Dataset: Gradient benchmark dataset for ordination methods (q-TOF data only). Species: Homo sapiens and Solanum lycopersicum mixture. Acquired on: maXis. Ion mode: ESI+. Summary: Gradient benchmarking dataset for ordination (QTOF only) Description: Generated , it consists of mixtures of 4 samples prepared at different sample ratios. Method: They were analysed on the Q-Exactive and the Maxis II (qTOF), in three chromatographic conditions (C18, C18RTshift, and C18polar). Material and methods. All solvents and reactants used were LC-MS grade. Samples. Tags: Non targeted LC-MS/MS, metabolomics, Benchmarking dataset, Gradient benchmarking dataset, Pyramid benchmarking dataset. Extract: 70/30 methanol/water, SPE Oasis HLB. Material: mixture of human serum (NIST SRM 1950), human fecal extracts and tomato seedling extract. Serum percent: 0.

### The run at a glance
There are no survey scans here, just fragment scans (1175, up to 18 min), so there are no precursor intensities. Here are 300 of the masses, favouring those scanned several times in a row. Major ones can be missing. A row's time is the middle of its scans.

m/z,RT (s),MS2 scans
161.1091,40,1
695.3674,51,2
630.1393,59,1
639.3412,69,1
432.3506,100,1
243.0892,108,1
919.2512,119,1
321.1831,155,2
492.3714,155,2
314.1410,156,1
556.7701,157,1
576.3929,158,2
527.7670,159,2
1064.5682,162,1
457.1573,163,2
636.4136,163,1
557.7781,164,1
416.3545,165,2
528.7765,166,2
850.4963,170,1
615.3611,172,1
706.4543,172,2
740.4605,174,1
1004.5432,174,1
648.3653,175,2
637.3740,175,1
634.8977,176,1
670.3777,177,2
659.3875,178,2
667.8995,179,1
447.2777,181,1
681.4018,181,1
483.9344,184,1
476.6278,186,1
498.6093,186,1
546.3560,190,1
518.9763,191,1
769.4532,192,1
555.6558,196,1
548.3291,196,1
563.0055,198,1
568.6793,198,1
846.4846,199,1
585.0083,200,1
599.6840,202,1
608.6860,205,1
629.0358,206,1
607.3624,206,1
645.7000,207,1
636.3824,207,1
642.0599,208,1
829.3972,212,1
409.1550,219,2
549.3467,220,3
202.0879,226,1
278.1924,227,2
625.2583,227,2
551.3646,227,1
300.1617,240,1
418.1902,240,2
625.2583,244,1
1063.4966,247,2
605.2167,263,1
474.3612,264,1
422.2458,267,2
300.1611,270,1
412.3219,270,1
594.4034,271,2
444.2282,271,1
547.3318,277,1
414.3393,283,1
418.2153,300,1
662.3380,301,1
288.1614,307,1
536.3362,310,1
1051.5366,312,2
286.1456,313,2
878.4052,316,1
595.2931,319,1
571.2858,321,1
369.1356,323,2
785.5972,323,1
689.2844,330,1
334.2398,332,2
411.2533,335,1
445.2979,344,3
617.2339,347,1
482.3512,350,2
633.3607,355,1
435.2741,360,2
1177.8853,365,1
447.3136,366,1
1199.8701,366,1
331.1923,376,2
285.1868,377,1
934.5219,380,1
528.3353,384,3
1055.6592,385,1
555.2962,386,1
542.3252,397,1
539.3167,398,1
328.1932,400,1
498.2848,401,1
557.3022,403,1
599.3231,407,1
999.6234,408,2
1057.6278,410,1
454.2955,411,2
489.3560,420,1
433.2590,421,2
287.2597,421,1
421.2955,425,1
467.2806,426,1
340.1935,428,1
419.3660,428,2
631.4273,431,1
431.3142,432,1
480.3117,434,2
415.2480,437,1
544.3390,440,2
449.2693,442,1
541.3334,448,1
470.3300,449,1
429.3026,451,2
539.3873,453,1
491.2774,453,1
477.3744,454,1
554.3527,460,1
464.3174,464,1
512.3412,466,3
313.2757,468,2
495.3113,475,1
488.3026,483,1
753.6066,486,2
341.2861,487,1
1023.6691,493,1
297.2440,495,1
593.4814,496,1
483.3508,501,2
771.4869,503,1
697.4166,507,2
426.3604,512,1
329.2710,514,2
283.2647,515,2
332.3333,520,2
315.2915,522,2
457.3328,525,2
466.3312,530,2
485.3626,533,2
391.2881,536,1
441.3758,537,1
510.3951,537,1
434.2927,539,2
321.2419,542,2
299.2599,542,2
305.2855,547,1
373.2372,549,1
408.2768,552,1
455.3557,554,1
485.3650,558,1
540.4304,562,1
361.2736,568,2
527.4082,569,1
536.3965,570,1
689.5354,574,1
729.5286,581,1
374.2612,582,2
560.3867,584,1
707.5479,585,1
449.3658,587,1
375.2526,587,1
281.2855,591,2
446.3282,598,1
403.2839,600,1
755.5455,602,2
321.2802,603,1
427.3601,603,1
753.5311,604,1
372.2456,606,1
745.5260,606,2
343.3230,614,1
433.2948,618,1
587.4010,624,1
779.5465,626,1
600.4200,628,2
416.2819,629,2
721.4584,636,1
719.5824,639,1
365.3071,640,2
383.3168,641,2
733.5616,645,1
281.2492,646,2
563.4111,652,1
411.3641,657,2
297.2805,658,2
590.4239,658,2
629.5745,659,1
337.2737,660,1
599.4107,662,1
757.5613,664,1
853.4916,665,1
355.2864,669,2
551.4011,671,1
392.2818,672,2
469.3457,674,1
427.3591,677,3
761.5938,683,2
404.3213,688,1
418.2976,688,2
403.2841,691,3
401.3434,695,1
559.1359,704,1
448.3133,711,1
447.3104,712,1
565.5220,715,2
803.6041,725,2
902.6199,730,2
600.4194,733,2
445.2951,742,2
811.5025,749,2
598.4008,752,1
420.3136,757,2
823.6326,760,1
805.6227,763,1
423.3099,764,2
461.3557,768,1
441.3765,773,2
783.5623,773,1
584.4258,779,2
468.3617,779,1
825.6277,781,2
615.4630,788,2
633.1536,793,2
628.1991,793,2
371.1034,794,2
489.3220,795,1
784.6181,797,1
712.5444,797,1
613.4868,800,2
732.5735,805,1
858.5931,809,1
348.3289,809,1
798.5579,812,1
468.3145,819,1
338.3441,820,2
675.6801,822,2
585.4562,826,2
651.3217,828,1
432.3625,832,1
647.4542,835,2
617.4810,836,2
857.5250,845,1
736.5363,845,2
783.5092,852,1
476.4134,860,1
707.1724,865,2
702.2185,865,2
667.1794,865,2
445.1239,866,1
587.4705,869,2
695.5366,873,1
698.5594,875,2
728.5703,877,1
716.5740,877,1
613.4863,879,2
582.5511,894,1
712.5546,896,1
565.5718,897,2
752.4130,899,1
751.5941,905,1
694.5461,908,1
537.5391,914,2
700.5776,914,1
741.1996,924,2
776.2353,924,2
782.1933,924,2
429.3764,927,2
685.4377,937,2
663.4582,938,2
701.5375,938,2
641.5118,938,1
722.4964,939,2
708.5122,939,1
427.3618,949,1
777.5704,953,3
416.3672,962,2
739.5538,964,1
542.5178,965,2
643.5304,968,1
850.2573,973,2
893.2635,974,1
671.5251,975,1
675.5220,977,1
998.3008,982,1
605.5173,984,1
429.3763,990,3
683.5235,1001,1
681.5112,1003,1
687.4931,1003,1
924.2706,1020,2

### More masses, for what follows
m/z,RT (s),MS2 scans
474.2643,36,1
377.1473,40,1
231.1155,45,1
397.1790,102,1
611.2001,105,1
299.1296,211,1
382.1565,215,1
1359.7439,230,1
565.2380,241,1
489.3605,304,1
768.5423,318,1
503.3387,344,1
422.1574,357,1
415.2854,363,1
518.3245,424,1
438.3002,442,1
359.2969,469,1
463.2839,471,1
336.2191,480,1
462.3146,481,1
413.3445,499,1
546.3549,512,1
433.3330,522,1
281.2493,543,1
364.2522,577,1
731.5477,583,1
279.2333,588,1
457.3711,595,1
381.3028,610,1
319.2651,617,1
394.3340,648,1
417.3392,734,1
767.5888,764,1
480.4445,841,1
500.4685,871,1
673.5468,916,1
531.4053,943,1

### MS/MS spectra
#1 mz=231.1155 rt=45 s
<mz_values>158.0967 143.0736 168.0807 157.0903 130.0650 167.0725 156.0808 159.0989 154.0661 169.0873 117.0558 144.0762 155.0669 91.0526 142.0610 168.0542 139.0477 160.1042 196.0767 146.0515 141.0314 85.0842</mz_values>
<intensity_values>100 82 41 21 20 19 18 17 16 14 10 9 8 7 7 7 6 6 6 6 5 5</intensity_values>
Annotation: [M+H]+ of C13H14N2O2, probably Tetrahydroharman-3-carboxylic acid, CC1NC(C(=O)O)Cc2c1[nH]c1ccccc21. Confidence 0.84. Likely class: Harmala alkaloids.
Fragment ions: 130.0650: C9H8N+ indolylmethyl (quinolinium); 143.0736: C10H9N+•; 154.0661: C11H8N+ loss of C2H7NO2; 156.0808: C11H10N+ loss of C2H5NO2; 158.0967: C11H12N+ loss of C2H3NO2; 167.0725: C12H9N+•; 168.0807: C12H10N+ loss of CH5NO2; 196.0767: C13H10NO+ loss of H2O + NH3
Ranked candidates for C13H14N2O2 [M+H]+: Tetrahydroharman-3-carboxylic acid, CC1NC(C(=O)O)Cc2c1[nH]c1ccccc21 (0.84); none of these (0.16)

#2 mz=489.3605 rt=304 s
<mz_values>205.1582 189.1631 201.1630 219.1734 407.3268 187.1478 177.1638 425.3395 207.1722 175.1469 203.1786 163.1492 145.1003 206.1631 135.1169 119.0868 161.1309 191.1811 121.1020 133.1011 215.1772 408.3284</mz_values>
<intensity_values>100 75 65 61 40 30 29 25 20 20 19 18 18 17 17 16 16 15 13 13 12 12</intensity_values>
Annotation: Formula C30H48O5, ion [M+H]+. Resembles euscaphic acid (CC1CCC2(C(=O)O)CCC3(C)C(=CCC4C5(C)CC(O)C(O)C(C)(C)C5CCC43C)C2C1(C)O) but not peak for peak; possibly an isomer. Class: Lipids and lipid-like molecules > Prenol lipids.
Fragment ions: 121.1020: C9H13+; 133.1011: C10H13+; 135.1169: C10H15+; 177.1638: C13H21+; 187.1478: C14H19+; 189.1631: C14H21+; 201.1630: C15H21+; 205.1582: C14H21O+; 219.1734: C15H23O+; 425.3395: C29H45O2+ loss of CH2O2 + H2O

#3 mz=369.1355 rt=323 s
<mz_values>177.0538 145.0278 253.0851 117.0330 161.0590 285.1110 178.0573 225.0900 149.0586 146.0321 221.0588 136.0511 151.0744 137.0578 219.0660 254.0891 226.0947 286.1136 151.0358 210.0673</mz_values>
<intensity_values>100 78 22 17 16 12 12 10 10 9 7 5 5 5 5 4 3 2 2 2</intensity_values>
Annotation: Neutral formula C21H20O6 ([M+H]+); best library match curcumin, SMILES COc1cc(C=CC(=O)CC(=O)C=Cc2ccc(O)c(OC)c2)ccc1O. (Phenylpropanoids and polyketides / Diarylheptanoids).
Fragment ions: 117.0330: C8H5O+; 145.0278: C9H5O2+; 161.0590: C10H9O2+; 177.0538: C10H9O3+ feruloyl acylium; 219.0660: C12H11O4+ (piece *C(=O)CC(=O)C=Cc1ccc(O)c(OC)c1); 221.0588: C15H9O2+; 225.0900: C15H13O2+; 253.0851: C16H13O3+; 285.1110: C17H17O4+ loss of C4H4O2

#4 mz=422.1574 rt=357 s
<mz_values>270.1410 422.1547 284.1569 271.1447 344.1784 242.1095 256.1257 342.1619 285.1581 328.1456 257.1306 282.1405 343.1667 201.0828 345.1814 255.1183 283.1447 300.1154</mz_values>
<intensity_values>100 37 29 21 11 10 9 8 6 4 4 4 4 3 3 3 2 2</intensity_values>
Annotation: Tentatively CC(C)c1nc(N(C)S(C)(=O)=O)nc(-c2ccc(F)cc2)c1C=CC1OCCO1 or a related isomer (C20H24FN3O4S, [M+H]+). Confidence 0.52.
Fragment ions: 242.1095: C14H13FN3+; 270.1410: C16H17FN3+; 284.1569: C17H19FN3+; 344.1784: C19H23FN3O2+ loss of CH2O2S; 422.1547: C20H25FN3O4S+ (precursor)

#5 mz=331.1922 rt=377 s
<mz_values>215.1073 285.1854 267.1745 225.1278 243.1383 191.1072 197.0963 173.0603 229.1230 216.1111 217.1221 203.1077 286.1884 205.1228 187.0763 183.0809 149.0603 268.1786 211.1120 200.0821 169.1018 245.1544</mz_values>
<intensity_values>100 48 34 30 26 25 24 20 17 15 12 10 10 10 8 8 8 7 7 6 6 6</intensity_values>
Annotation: Neutral formula C20H26O4 ([M+H]+); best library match carnosol, SMILES CC(C)c1cc2c(c(O)c1O)C13CCCC(C)(C)C1CC2OC3=O. (Lipids and lipid-like molecules > Prenol lipids).
Fragment ions: 149.0603: C9H9O2+; 169.1018: C13H13+; 173.0603: C11H9O2+; 183.0809: C13H11O+; 187.0763: C12H11O2+; 191.1072: C12H15O2+; 197.0963: C14H13O+; 203.1077: C13H15O2+; 205.1228: C13H17O2+; 211.1120: C15H15O+; 215.1073: C14H15O2+; 217.1221: C14H17O2+; 225.1278: C16H17O+; 229.1230: C15H17O2+; 243.1383: C16H19O2+ loss of C4H8O2; 245.1544: C16H21O2+ loss of C4H6O2; 267.1745: C19H23O+ loss of CH2O2 + H2O; 285.1854: C19H25O2+ loss of CH2O2

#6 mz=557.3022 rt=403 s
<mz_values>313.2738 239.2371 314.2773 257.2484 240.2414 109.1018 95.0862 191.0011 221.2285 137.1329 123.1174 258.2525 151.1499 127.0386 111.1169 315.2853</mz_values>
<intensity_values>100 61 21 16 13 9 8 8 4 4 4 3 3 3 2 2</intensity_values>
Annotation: Tentatively the lipid SQMG 16:0 (C25H48O11S, [M+H]+). Confidence 0.66.
Fragment ions: 95.0862: C7H11+; 109.1018: C8H13+; 123.1174: C9H15+; 137.1329: C10H17+; 191.0011: C6H7O5S+; 239.2371: C16H31O+; 257.2484: C16H33O2+; 313.2738: C19H37O3+

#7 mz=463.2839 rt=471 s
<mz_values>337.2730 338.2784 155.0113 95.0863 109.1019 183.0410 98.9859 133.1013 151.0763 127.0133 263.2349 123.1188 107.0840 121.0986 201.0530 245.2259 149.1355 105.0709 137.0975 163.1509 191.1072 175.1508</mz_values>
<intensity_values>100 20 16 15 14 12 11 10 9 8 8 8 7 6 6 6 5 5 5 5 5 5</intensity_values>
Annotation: Tentatively CCCCCC=CCC=CCCCCCCCC(=O)OCC(O)COP(=O)(O)OCC or a related isomer (C23H43O7P, [M+H]+). Confidence 0.52. Likely class: Glycerophospholipids.
Fragment ions: 95.0863: C7H11+; 105.0709: C8H9+; 109.1019: C8H13+; 133.1013: C10H13+; 151.0763: C9H11O2+; 155.0113: C3H8O5P+; 183.0410: C5H12O5P+; 191.1072: C12H15O2+; 201.0530: C5H14O6P+; 245.2259: C18H29+; 337.2730: C21H37O3+
Ranked candidates for C23H43O7P [M+H]+: CCCCCC=CCC=CCCCCCCCC(=O)OCC(O)COP(=O)(O)OCC (0.23); CCCCCC=CCC=CCCCCCCCC(=O)OC(CO)COP(=O)(O)OCC (in silico) (0.05); none of these (0.72)

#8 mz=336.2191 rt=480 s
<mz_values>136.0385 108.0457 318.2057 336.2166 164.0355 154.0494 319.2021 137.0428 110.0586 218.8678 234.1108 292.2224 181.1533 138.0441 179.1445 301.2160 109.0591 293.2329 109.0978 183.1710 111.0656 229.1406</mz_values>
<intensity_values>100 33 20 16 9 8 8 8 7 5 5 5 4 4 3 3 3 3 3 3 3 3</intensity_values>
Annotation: Tentatively 5-(dodecanoylamino)-2-hydroxybenzoic acid, CCCCCCCCCCCC(=O)Nc1ccc(O)c(C(=O)O)c1 or a related isomer (C19H29NO4, [M+H]+). This scan alone may not settle the call. Confidence 0.67.
Fragment ions: 136.0385: C7H6NO2+; 154.0494: C7H8NO3+; 318.2057: C19H28NO3+ loss of H2O; 336.2166: C19H30NO4+ (precursor)

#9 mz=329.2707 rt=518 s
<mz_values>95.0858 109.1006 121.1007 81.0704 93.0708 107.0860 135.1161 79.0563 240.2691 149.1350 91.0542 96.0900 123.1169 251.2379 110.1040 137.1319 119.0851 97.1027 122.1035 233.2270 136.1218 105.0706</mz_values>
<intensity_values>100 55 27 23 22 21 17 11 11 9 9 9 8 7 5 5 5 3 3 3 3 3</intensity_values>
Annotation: [M+H]+ of C19H36O4; probably 1,2-dihydroxyheptadec-16-en-4-yl acetate, C=CCCCCCCCCCCCC(CC(O)CO)OC(C)=O or a near isomer. Confidence 0.70. Likely class: Fatty Acyls.
Fragment ions: 81.0704: C6H9+; 91.0542: C7H7+; 93.0708: C7H9+; 95.0858: C7H11+; 107.0860: C8H11+; 109.1006: C8H13+; 119.0851: C9H11+; 121.1007: C9H13+; 123.1169: C9H15+; 135.1161: C10H15+; 137.1319: C10H17+; 251.2379: C17H31O+ loss of C2H6O3

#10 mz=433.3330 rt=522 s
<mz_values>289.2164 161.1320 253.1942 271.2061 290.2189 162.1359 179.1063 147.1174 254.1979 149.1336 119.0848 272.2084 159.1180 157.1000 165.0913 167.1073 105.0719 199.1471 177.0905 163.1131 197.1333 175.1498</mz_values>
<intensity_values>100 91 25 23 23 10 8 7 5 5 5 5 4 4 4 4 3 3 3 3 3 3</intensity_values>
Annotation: [M+H]+ of C27H44O4; probably Chlorogenin, CC1CCC2(OC1)OC1CC3C4CC(O)C5CC(O)CCC5(C)C4CCC3(C)C1C2C or a near isomer. Confidence 0.86. Likely class: Prenol lipids.
Fragment ions: 119.0848: C9H11+; 147.1174: C11H15+; 149.1336: C11H17+; 159.1180: C12H15+; 161.1320: C12H17+; 179.1063: C11H15O2+; 271.2061: C19H27O+; 289.2164: C19H29O2+

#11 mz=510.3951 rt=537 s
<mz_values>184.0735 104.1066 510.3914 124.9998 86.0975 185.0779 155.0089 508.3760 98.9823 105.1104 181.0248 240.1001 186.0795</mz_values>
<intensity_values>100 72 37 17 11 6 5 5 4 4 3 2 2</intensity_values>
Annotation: Probably LPC O-18:0, C26H56NO6P, as [M+H]+. Confidence 0.76.
Fragment ions: 86.0975: C5H12N+; 104.1066: C5H14NO+; 124.9998: C2H6O4P+; 184.0735: C5H15NO4P+; 510.3914: C26H57NO6P+ (precursor)

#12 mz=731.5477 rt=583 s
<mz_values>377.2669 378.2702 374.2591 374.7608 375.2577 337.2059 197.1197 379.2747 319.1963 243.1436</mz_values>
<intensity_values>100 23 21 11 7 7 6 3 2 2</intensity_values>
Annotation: Probably MG 18:2, C21H38O4, as [2M+Na]+. Another ion of the same compound would help confirm this. Confidence 0.80.

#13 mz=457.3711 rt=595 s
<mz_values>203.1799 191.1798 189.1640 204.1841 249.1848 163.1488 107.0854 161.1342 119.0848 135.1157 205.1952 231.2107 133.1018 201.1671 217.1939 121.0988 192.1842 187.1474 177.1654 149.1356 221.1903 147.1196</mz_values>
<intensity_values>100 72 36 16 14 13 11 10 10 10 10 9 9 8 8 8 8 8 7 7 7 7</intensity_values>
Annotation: Tentatively Oleanolic acid, CC1(C)CCC2(C(=O)O)CCC3(C)C(=CCC4C5(C)CCC(O)C(C)(C)C5CCC43C)C2C1 or a related isomer (C30H48O3, [M+H]+). Confidence 0.69. Likely class: Prenol lipids.
Fragment ions: 107.0854: C8H11+; 119.0848: C9H11+; 133.1018: C10H13+; 163.1488: C12H19+; 187.1474: C14H19+; 189.1640: C14H21+; 191.1798: C14H23+; 203.1799: C15H23+; 205.1952: C15H25+; 221.1903: C15H25O+; 231.2107: C17H27+; 249.1848: C16H25O2+
Ranked candidates for C30H48O3 [M+H]+: Oleanolic acid, CC1(C)CCC2(C(=O)O)CCC3(C)C(=CCC4C5(C)CCC(O)C(C)(C)C5CCC43C)C2C1 (0.11); Ursolic acid, CC1CCC2(C(=O)O)CCC3(C)C(=CCC4C5(C)CCC(O)C(C)(C)C5CCC43C)C2C1C (0.11); Katonic acid, CC1(C(=O)O)CCC2(C)CCC3(C)C(=CCC4C5(C)CCC(O)C(C)(C)C5CCC43C)C2C1 (0.07); Ursolic acid (Malol), CC1CC(C(=O)O)C2CCC3(C)C(=CCC4C5(C)CCC(O)C(C)(C)C5CCC43C)C2C1C (0.05); Oleanolic Acid (Caryophyllin), CC1(C)CC(C(=O)O)C2CCC3(C)C(=CCC4C5(C)CCC(O)C(C)(C)C5CCC43C)C2C1 (0.05); none of these (0.61)

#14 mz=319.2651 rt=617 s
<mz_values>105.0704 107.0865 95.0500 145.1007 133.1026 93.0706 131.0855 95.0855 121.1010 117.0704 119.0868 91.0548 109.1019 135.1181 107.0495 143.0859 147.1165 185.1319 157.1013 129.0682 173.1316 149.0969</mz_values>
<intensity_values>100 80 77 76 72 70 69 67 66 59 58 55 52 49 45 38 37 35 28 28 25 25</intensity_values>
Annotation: Tentatively the lipid FA 20:4 methyl ester (C21H34O2, [M+H]+). Confidence 0.55.
Fragment ions: 91.0548: C7H7+; 93.0706: C7H9+; 95.0500: C6H7O+; 95.0855: C7H11+; 105.0704: C8H9+; 107.0495: C7H7O+; 107.0865: C8H11+; 109.1019: C8H13+; 117.0704: C9H9+; 121.1010: C9H13+; 131.0855: C10H11+; 143.0859: C11H11+; 145.1007: C11H13+; 147.1165: C11H15+; 149.0969: C10H13O+; 157.1013: C12H13+

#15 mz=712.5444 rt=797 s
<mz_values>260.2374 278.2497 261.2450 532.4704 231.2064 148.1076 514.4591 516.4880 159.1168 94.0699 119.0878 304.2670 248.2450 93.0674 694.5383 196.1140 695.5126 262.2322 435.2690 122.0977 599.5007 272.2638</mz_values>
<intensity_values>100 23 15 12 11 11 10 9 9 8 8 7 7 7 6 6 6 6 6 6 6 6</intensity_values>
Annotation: Tentatively the lipid HexCer 34:3;O3 (C40H73NO9, [M+H]+). This scan alone may not settle the call. Confidence 0.67.
Fragment ions: 159.1168: C12H15+; 260.2374: C18H30N+; 261.2450: C18H31N+•; 278.2497: C18H32NO+; 599.5007: C39H67O4+; 695.5126: C40H71O9+ loss of NH3

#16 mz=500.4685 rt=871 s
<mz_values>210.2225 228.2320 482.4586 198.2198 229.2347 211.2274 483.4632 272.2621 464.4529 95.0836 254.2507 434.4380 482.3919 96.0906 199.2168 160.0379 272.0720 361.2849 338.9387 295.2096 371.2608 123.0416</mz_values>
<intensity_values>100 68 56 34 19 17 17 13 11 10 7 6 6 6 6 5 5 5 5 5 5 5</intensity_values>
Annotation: Probably Cer 30:0;O3, C30H61NO4, as [M+H]+. Confidence 0.82.
Fragment ions: 210.2225: C14H28N+; 228.2320: C14H30NO+; 434.4380: C29H56NO+; 482.4586: C30H60NO3+ loss of H2O

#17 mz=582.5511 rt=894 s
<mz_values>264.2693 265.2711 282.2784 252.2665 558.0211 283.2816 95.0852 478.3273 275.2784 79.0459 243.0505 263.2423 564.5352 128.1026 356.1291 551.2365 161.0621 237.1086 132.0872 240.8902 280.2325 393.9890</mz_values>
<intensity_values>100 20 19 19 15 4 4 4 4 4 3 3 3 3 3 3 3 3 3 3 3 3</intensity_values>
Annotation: Probably Cer 36:1;O3, C36H71NO4, as [M+H]+. This scan alone may not settle the call. Confidence 0.70.
Fragment ions: 264.2693: C18H34N+; 282.2784: C18H36NO+

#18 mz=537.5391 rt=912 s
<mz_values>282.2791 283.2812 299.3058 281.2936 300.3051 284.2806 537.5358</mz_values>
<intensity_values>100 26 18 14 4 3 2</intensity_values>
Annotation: Tentatively N-[2-(hexadecanoylamino)ethyl]hexadecanamide, CCCCCCCCCCCCCCCC(=O)NCCNC(=O)CCCCCCCCCCCCCCC or a related isomer (C34H68N2O2, [M+H]+). Confidence 0.66. Likely class: Fatty Acyls. This scan alone may not settle the call.
Fragment ions: 282.2791: C18H36NO+; 299.3058: C18H39N2O+; 537.5358: C34H69N2O2+ (precursor)

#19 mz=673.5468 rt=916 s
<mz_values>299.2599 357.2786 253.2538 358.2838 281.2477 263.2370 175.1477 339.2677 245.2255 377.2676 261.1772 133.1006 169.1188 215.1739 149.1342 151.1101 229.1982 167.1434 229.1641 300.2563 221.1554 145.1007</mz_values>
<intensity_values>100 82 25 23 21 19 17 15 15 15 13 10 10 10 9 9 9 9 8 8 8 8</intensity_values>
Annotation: Tentatively CCCCCCCCC=CCCCCCCCC(=O)OC1CCC2(C)C(C1)CC(O)C1C2CC(O)C2(C)C(C(C)CCC(=O)O)CCC12 or a related isomer (C42H72O6, [M+H]+). This scan alone may not settle the call. Confidence 0.51.
Fragment ions: 133.1006: C10H13+; 145.1007: C11H13+; 167.1434: C11H19O+; 175.1477: C13H19+; 245.2255: C18H29+; 253.2538: C17H33O+; 263.2370: C18H31O+; 281.2477: C18H33O2+; 299.2599: C18H35O3+; 339.2677: C24H35O+; 357.2786: C24H37O2+; 377.2676: C23H37O4+

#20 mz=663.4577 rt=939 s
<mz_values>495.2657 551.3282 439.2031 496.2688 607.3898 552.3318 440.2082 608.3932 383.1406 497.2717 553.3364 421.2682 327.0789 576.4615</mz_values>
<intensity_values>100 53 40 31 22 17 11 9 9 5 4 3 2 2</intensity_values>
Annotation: Putatively Tris(2,4-di-tert-butylphenyl)phosphate (C42H63O4P, [M+H]+): CC(C)(C)c1ccc(OP(=O)(Oc2ccc(C(C)(C)C)cc2C(C)(C)C)Oc2ccc(C(C)(C)C)cc2C(C)(C)C)c(C(C)(C)C)c1 Stereochemistry is not determined. Class: Organic acids and derivatives > Organic phosphoric acids and derivatives.
Fragment ions: 327.0789: C18H16O4P+; 383.1406: C22H24O4P+; 439.2031: C26H32O4P+; 495.2657: C30H40O4P+; 551.3282: C34H48O4P+; 607.3898: C38H56O4P+ loss of C4H8

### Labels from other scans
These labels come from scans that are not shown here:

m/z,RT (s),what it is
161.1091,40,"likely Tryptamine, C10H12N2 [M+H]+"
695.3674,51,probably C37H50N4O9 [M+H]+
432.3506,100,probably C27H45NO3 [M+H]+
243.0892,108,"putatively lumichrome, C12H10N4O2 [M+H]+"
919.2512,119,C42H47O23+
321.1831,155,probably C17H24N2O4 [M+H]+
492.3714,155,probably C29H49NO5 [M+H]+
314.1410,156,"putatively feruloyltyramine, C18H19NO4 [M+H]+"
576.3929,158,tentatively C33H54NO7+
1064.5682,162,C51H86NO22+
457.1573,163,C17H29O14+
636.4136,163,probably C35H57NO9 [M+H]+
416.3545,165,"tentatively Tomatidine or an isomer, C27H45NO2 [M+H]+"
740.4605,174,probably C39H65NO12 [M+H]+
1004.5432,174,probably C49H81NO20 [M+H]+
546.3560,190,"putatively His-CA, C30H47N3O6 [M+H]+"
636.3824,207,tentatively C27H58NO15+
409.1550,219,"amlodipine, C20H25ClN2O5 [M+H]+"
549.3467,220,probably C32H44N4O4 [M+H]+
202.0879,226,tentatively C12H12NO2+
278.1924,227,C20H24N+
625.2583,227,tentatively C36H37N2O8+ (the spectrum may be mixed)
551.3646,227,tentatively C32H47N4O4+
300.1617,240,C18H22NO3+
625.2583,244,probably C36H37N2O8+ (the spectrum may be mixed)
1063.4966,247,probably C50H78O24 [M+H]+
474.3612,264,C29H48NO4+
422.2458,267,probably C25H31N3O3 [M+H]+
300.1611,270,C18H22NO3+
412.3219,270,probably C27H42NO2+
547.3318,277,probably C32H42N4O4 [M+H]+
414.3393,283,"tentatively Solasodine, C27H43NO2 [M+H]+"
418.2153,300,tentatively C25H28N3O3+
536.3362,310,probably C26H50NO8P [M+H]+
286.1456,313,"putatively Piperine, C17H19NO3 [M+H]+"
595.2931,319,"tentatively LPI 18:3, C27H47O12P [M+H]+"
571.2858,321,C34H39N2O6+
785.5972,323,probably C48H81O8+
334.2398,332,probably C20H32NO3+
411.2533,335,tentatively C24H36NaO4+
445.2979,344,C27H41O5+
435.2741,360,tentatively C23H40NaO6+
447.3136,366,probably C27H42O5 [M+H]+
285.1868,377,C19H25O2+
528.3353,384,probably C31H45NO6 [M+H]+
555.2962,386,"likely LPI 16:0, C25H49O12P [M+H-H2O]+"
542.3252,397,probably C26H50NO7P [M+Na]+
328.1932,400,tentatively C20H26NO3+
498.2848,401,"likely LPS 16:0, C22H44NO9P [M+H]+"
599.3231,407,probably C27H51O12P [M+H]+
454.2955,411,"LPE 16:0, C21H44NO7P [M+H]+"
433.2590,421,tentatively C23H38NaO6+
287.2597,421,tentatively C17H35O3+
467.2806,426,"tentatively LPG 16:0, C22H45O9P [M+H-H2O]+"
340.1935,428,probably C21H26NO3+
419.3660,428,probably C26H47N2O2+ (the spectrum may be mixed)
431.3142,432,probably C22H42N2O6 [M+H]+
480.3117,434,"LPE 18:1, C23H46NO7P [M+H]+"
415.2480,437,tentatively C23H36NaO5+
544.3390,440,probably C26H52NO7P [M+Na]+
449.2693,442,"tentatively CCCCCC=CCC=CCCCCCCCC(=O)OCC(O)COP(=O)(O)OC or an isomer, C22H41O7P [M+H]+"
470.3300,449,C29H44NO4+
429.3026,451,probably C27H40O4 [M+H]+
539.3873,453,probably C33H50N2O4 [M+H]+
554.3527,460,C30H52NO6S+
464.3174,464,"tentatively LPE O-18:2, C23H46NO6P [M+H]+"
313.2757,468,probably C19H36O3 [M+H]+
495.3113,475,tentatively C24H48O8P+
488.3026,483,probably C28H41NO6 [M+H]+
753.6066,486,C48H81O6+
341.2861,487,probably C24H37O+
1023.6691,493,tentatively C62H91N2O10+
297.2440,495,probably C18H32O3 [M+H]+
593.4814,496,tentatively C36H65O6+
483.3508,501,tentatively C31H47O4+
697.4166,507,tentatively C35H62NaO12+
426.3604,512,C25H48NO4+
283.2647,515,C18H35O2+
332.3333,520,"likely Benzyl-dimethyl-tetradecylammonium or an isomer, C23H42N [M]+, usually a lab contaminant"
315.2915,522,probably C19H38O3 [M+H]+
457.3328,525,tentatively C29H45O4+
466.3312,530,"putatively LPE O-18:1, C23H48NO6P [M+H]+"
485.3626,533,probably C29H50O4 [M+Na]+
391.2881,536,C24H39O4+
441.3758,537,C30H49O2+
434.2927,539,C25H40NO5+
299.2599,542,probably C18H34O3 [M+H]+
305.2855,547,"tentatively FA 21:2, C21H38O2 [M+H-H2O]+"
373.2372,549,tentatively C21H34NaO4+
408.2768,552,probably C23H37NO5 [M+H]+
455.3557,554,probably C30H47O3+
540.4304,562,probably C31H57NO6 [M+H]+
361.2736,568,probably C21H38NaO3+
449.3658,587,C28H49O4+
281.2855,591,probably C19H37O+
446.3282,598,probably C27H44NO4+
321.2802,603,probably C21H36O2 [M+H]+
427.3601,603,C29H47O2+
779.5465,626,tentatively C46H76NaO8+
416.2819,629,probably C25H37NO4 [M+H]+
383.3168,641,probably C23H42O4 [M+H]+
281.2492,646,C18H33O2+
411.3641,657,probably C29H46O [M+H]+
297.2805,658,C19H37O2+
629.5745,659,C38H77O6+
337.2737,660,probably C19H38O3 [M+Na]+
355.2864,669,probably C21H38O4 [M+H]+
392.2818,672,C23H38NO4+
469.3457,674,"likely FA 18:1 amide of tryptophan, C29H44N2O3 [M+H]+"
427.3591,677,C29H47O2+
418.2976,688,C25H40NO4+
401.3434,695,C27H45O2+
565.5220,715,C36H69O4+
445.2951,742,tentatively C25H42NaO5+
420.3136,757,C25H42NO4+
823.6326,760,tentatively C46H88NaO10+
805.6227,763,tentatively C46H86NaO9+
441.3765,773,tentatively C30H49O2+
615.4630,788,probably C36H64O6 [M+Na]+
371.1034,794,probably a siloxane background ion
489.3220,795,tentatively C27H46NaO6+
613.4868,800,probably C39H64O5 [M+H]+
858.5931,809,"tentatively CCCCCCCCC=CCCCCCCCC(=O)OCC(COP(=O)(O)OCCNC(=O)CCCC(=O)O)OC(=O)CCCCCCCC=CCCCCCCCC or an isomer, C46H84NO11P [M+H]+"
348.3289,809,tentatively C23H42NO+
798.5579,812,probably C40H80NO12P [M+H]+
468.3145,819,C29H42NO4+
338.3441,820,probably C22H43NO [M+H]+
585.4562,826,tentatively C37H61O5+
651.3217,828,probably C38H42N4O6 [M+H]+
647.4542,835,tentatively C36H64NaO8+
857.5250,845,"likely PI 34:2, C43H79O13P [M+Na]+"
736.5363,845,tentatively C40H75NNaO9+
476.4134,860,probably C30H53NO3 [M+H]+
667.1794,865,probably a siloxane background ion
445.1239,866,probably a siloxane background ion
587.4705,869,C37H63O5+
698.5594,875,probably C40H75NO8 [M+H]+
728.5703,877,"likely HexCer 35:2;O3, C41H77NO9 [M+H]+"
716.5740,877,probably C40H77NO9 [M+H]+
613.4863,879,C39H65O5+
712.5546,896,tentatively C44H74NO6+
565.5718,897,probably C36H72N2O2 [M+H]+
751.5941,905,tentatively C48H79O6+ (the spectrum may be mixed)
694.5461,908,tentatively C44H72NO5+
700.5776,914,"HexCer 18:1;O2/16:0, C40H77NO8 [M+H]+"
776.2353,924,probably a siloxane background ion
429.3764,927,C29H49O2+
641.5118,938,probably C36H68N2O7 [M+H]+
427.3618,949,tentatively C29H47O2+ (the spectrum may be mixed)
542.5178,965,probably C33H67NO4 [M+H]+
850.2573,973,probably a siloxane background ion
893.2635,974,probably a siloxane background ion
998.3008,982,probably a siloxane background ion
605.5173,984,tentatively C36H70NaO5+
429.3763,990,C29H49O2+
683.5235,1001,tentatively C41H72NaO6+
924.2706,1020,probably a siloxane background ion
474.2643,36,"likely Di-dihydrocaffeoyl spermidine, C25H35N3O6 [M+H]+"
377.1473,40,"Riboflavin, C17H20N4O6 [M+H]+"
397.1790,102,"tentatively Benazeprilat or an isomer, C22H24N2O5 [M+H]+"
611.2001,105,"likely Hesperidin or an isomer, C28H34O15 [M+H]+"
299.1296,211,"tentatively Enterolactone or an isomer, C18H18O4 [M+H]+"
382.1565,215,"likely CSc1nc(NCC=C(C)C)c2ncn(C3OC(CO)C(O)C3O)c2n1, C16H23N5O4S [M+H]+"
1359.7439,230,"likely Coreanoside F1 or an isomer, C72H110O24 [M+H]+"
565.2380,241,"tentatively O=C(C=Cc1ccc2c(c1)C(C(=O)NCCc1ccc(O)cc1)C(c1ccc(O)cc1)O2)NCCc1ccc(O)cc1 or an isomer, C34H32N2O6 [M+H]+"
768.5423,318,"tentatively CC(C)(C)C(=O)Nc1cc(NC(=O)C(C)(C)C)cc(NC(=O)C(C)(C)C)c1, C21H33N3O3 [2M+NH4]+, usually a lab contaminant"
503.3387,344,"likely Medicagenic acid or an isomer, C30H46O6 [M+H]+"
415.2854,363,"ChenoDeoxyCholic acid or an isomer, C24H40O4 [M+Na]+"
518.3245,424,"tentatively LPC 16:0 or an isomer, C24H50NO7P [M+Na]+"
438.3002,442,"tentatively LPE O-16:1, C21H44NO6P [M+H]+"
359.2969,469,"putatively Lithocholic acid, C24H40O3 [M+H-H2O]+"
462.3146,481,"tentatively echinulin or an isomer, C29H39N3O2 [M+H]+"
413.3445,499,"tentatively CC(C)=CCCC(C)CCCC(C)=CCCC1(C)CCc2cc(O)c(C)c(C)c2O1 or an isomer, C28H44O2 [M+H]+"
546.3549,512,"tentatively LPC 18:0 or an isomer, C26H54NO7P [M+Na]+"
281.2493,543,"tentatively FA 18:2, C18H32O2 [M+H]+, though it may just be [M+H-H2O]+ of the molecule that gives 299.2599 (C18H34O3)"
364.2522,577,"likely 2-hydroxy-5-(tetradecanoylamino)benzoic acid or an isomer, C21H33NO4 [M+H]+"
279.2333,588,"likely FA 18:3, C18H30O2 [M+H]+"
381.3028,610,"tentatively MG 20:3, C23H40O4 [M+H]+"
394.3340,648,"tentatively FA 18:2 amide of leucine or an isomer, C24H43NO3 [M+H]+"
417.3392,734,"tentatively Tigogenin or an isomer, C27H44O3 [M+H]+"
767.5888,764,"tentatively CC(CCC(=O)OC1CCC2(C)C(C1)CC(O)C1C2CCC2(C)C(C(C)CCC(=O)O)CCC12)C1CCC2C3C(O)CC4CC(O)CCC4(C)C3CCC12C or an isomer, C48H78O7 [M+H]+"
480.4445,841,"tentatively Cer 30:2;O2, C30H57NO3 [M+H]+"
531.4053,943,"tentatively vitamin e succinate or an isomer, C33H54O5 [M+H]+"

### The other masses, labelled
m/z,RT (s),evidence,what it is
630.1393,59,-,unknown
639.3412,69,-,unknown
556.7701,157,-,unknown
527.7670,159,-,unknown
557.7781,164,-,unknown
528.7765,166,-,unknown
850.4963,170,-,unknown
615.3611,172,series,"likely a PEG-type polymer or detergent, in a series with steps of C2H4O"
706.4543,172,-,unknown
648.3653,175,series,"likely a PEG-type polymer or detergent, in a series with steps of C2H4O"
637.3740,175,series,"likely a PEG-type polymer or detergent, in a series with steps of C2H4O"
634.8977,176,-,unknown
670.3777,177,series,"likely a PEG-type polymer or detergent, in a series with steps of C2H4O"
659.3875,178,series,"likely a PEG-type polymer or detergent, in a series with steps of C2H4O"
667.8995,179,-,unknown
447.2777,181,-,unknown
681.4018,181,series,"likely a PEG-type polymer or detergent, in a series with steps of C2H4O"
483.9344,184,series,"likely a PEG-type polymer or detergent, in a series with steps of C2H4O"
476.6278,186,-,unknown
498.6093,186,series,"likely a PEG-type polymer or detergent, in a series with steps of C2H4O"
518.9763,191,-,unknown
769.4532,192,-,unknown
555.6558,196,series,"likely a PEG-type polymer or detergent, in a series with steps of C2H4O"
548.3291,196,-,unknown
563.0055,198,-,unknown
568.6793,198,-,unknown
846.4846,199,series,"likely a PEG-type polymer or detergent, in a series with steps of C2H4O"
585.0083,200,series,"likely a PEG-type polymer or detergent, in a series with steps of C2H4O"
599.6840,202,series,"likely a PEG-type polymer or detergent, in a series with steps of C2H4O"
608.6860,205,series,"likely a PEG-type polymer or detergent, in a series with steps of C2H4O"
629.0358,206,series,"likely a PEG-type polymer or detergent, in a series with steps of C2H4O"
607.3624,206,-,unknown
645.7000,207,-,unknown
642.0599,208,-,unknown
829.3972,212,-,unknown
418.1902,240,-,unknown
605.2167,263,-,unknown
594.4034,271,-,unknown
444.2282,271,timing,probably [M+Na]+ of the molecule that gives 422.2458 (C25H31N3O3)
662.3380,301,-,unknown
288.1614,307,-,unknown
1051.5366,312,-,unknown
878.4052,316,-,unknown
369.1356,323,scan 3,"putatively curcumin, C21H20O6 [M+H]+"
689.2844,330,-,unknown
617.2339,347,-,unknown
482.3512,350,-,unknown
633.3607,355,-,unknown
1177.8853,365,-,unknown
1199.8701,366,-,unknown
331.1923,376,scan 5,"putatively carnosol, C20H26O4 [M+H]+"
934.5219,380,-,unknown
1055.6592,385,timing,probably [2M+H]+ of the molecule that gives 528.3353 (C31H45NO6)
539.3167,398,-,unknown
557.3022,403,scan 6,"tentatively SQMG 16:0, C25H48O11S [M+H]+"
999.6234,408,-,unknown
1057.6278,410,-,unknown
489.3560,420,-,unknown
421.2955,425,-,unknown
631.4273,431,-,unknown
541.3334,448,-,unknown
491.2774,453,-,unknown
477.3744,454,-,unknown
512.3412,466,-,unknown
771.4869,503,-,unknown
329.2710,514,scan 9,"likely 1,2-dihydroxyheptadec-16-en-4-yl acetate or an isomer, C19H36O4 [M+H]+"
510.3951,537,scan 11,"likely LPC O-18:0, C26H56NO6P [M+H]+"
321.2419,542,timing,probably [M+Na]+ of the molecule that gives 299.2599 (C18H34O3)
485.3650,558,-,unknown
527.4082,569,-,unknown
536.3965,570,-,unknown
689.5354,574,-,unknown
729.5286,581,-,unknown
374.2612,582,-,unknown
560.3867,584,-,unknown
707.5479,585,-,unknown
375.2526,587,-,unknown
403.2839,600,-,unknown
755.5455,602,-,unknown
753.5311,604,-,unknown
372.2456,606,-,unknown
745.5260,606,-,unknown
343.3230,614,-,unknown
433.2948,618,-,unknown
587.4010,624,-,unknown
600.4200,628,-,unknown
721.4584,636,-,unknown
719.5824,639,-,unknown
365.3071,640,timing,probably [M+H-H2O]+ of the molecule that gives 383.3168 (C23H42O4)
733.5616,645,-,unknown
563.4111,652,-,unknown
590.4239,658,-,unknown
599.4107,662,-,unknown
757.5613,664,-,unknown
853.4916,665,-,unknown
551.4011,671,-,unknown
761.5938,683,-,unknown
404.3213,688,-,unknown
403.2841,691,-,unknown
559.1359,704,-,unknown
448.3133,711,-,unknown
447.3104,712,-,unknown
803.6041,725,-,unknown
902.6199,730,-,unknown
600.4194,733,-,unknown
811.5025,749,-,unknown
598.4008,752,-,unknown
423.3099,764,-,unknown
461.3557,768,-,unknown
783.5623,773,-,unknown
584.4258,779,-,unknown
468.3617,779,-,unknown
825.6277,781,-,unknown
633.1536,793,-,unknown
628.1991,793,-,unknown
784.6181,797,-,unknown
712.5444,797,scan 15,"tentatively HexCer 34:3;O3, C40H73NO9 [M+H]+"
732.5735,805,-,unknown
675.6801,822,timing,probably [2M+H]+ of the molecule that gives 338.3441 (C22H43NO)
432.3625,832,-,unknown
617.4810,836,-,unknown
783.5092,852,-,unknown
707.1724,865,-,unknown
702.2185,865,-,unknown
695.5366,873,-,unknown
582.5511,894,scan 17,"likely Cer 36:1;O3, C36H71NO4 [M+H]+"
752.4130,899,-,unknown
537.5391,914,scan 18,"tentatively N-[2-(hexadecanoylamino)ethyl]hexadecanamide or an isomer, C34H68N2O2 [M+H]+, usually a lab contaminant"
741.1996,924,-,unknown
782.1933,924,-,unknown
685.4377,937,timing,"probably [M+Na]+ of the molecule that gives 663.4582 (putatively Tris(2,4-di-tert-butylphenyl)phosphate), usually a lab contaminant"
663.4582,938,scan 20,"putatively Tris(2,4-di-tert-butylphenyl)phosphate, C42H63O4P [M+H]+, usually a lab contaminant"
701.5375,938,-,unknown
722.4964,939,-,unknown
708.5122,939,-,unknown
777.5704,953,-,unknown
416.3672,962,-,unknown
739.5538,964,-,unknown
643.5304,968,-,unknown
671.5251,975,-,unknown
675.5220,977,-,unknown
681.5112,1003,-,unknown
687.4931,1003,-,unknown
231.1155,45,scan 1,"likely Tetrahydroharman-3-carboxylic acid, C13H14N2O2 [M+H]+"
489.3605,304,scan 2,"tentatively euscaphic acid or an isomer, C30H48O5 [M+H]+"
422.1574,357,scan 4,"tentatively CC(C)c1nc(N(C)S(C)(=O)=O)nc(-c2ccc(F)cc2)c1C=CC1OCCO1 or an isomer, C20H24FN3O4S [M+H]+"
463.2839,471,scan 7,"tentatively CCCCCC=CCC=CCCCCCCCC(=O)OCC(O)COP(=O)(O)OCC or an isomer, C23H43O7P [M+H]+"
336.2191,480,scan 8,"tentatively 5-(dodecanoylamino)-2-hydroxybenzoic acid or an isomer, C19H29NO4 [M+H]+"
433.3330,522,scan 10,"likely Chlorogenin or an isomer, C27H44O4 [M+H]+"
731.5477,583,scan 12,"likely MG 18:2, C21H38O4 [2M+Na]+"
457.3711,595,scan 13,"tentatively Oleanolic acid or an isomer, C30H48O3 [M+H]+"
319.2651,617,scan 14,"tentatively FA 20:4 methyl ester, C21H34O2 [M+H]+"
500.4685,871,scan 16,"likely Cer 30:0;O3, C30H61NO4 [M+H]+"
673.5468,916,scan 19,"tentatively CCCCCCCCC=CCCCCCCCC(=O)OC1CCC2(C)C(C1)CC(O)C1C2CC(O)C2(C)C(C(C)CCC(=O)O)CCC12 or an isomer, C42H72O6 [M+H]+"

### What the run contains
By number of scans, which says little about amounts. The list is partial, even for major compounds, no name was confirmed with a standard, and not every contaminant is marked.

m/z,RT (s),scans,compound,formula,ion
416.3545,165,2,tentatively Tomatidine or an isomer,C27H45NO2,[M+H]+
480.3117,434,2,LPE 18:1,C23H46NO7P,[M+H]+
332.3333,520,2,"likely Benzyl-dimethyl-tetradecylammonium or an isomer, usually a lab contaminant",C23H42N,[M]+
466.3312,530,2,putatively LPE O-18:1,C23H48NO6P,[M+H]+
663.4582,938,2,"putatively Tris(2,4-di-tert-butylphenyl)phosphate, usually a lab contaminant",C42H63O4P,[M+H]+
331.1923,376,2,putatively carnosol,C20H26O4,[M+H]+
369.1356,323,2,putatively curcumin,C21H20O6,[M+H]+
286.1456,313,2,putatively Piperine,C17H19NO3,[M+H]+
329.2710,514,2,"likely 1,2-dihydroxyheptadec-16-en-4-yl acetate or an isomer",C19H36O4,[M+H]+
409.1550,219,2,amlodipine,C20H25ClN2O5,[M+H]+
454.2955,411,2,LPE 16:0,C21H44NO7P,[M+H]+
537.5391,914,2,"tentatively N-[2-(hexadecanoylamino)ethyl]hexadecanamide or an isomer, usually a lab contaminant",C34H68N2O2,[M+H]+
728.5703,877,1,likely HexCer 35:2;O3,C41H77NO9,[M+H]+
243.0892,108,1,putatively lumichrome,C12H10N4O2,[M+H]+
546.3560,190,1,putatively His-CA,C30H47N3O6,[M+H]+
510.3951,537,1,likely LPC O-18:0,C26H56NO6P,[M+H]+
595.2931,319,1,tentatively LPI 18:3,C27H47O12P,[M+H]+
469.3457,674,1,likely FA 18:1 amide of tryptophan,C29H44N2O3,[M+H]+
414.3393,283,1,tentatively Solasodine,C27H43NO2,[M+H]+
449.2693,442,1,tentatively CCCCCC=CCC=CCCCCCCCC(=O)OCC(O)COP(=O)(O)OC or an isomer,C22H41O7P,[M+H]+
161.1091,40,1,likely Tryptamine,C10H12N2,[M+H]+
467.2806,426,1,tentatively LPG 16:0,C22H45O9P,[M+H-H2O]+
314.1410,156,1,putatively feruloyltyramine,C18H19NO4,[M+H]+
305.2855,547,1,tentatively FA 21:2,C21H38O2,[M+H-H2O]+
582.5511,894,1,likely Cer 36:1;O3,C36H71NO4,[M+H]+
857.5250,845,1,likely PI 34:2,C43H79O13P,[M+Na]+
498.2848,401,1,likely LPS 16:0,C22H44NO9P,[M+H]+
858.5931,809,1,tentatively CCCCCCCCC=CCCCCCCCC(=O)OCC(COP(=O)(O)OCCNC(=O)CCCC(=O)O)OC(=O)CCCCCCCC=CCCCCCCCC or an isomer,C46H84NO11P,[M+H]+
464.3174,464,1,tentatively LPE O-18:2,C23H46NO6P,[M+H]+
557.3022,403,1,tentatively SQMG 16:0,C25H48O11S,[M+H]+
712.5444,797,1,tentatively HexCer 34:3;O3,C40H73NO9,[M+H]+
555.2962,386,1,likely LPI 16:0,C25H49O12P,[M+H-H2O]+
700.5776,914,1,HexCer 18:1;O2/16:0,C40H77NO8,[M+H]+
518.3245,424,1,tentatively LPC 16:0 or an isomer,C24H50NO7P,[M+Na]+
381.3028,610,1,tentatively MG 20:3,C23H40O4,[M+H]+
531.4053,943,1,tentatively vitamin e succinate or an isomer,C33H54O5,[M+H]+
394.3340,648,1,tentatively FA 18:2 amide of leucine or an isomer,C24H43NO3,[M+H]+
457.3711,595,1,tentatively Oleanolic acid or an isomer,C30H48O3,[M+H]+
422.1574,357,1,tentatively CC(C)c1nc(N(C)S(C)(=O)=O)nc(-c2ccc(F)cc2)c1C=CC1OCCO1 or an isomer,C20H24FN3O4S,[M+H]+
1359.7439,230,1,likely Coreanoside F1 or an isomer,C72H110O24,[M+H]+
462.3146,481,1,tentatively echinulin or an isomer,C29H39N3O2,[M+H]+
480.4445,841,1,tentatively Cer 30:2;O2,C30H57NO3,[M+H]+
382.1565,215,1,likely CSc1nc(NCC=C(C)C)c2ncn(C3OC(CO)C(O)C3O)c2n1,C16H23N5O4S,[M+H]+
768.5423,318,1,"tentatively CC(C)(C)C(=O)Nc1cc(NC(=O)C(C)(C)C)cc(NC(=O)C(C)(C)C)c1, usually a lab contaminant",C21H33N3O3,[2M+NH4]+
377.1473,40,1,Riboflavin,C17H20N4O6,[M+H]+
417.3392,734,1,tentatively Tigogenin or an isomer,C27H44O3,[M+H]+
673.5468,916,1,tentatively CCCCCCCCC=CCCCCCCCC(=O)OC1CCC2(C)C(C1)CC(O)C1C2CC(O)C2(C)C(C(C)CCC(=O)O)CCC12 or an isomer,C42H72O6,[M+H]+
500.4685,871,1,likely Cer 30:0;O3,C30H61NO4,[M+H]+
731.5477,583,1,likely MG 18:2,C21H38O4,[2M+Na]+
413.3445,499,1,tentatively CC(C)=CCCC(C)CCCC(C)=CCCC1(C)CCc2cc(O)c(C)c(C)c2O1 or an isomer,C28H44O2,[M+H]+
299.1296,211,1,tentatively Enterolactone or an isomer,C18H18O4,[M+H]+
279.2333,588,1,likely FA 18:3,C18H30O2,[M+H]+
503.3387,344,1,likely Medicagenic acid or an isomer,C30H46O6,[M+H]+
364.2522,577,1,likely 2-hydroxy-5-(tetradecanoylamino)benzoic acid or an isomer,C21H33NO4,[M+H]+
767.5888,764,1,tentatively CC(CCC(=O)OC1CCC2(C)C(C1)CC(O)C1C2CCC2(C)C(C(C)CCC(=O)O)CCC12)C1CCC2C3C(O)CC4CC(O)CCC4(C)C3CCC12C or an isomer,C48H78O7,[M+H]+
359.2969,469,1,putatively Lithocholic acid,C24H40O3,[M+H-H2O]+
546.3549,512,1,tentatively LPC 18:0 or an isomer,C26H54NO7P,[M+Na]+
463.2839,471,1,tentatively CCCCCC=CCC=CCCCCCCCC(=O)OCC(O)COP(=O)(O)OCC or an isomer,C23H43O7P,[M+H]+
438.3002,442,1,tentatively LPE O-16:1,C21H44NO6P,[M+H]+
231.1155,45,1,likely Tetrahydroharman-3-carboxylic acid,C13H14N2O2,[M+H]+
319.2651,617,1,tentatively FA 20:4 methyl ester,C21H34O2,[M+H]+
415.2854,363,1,ChenoDeoxyCholic acid or an isomer,C24H40O4,[M+Na]+
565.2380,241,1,tentatively O=C(C=Cc1ccc2c(c1)C(C(=O)NCCc1ccc(O)cc1)C(c1ccc(O)cc1)O2)NCCc1ccc(O)cc1 or an isomer,C34H32N2O6,[M+H]+
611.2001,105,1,likely Hesperidin or an isomer,C28H34O15,[M+H]+
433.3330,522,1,likely Chlorogenin or an isomer,C27H44O4,[M+H]+
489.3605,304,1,tentatively euscaphic acid or an isomer,C30H48O5,[M+H]+
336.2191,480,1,tentatively 5-(dodecanoylamino)-2-hydroxybenzoic acid or an isomer,C19H29NO4,[M+H]+
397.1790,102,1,tentatively Benazeprilat or an isomer,C22H24N2O5,[M+H]+
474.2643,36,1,likely Di-dihydrocaffeoyl spermidine,C25H35N3O6,[M+H]+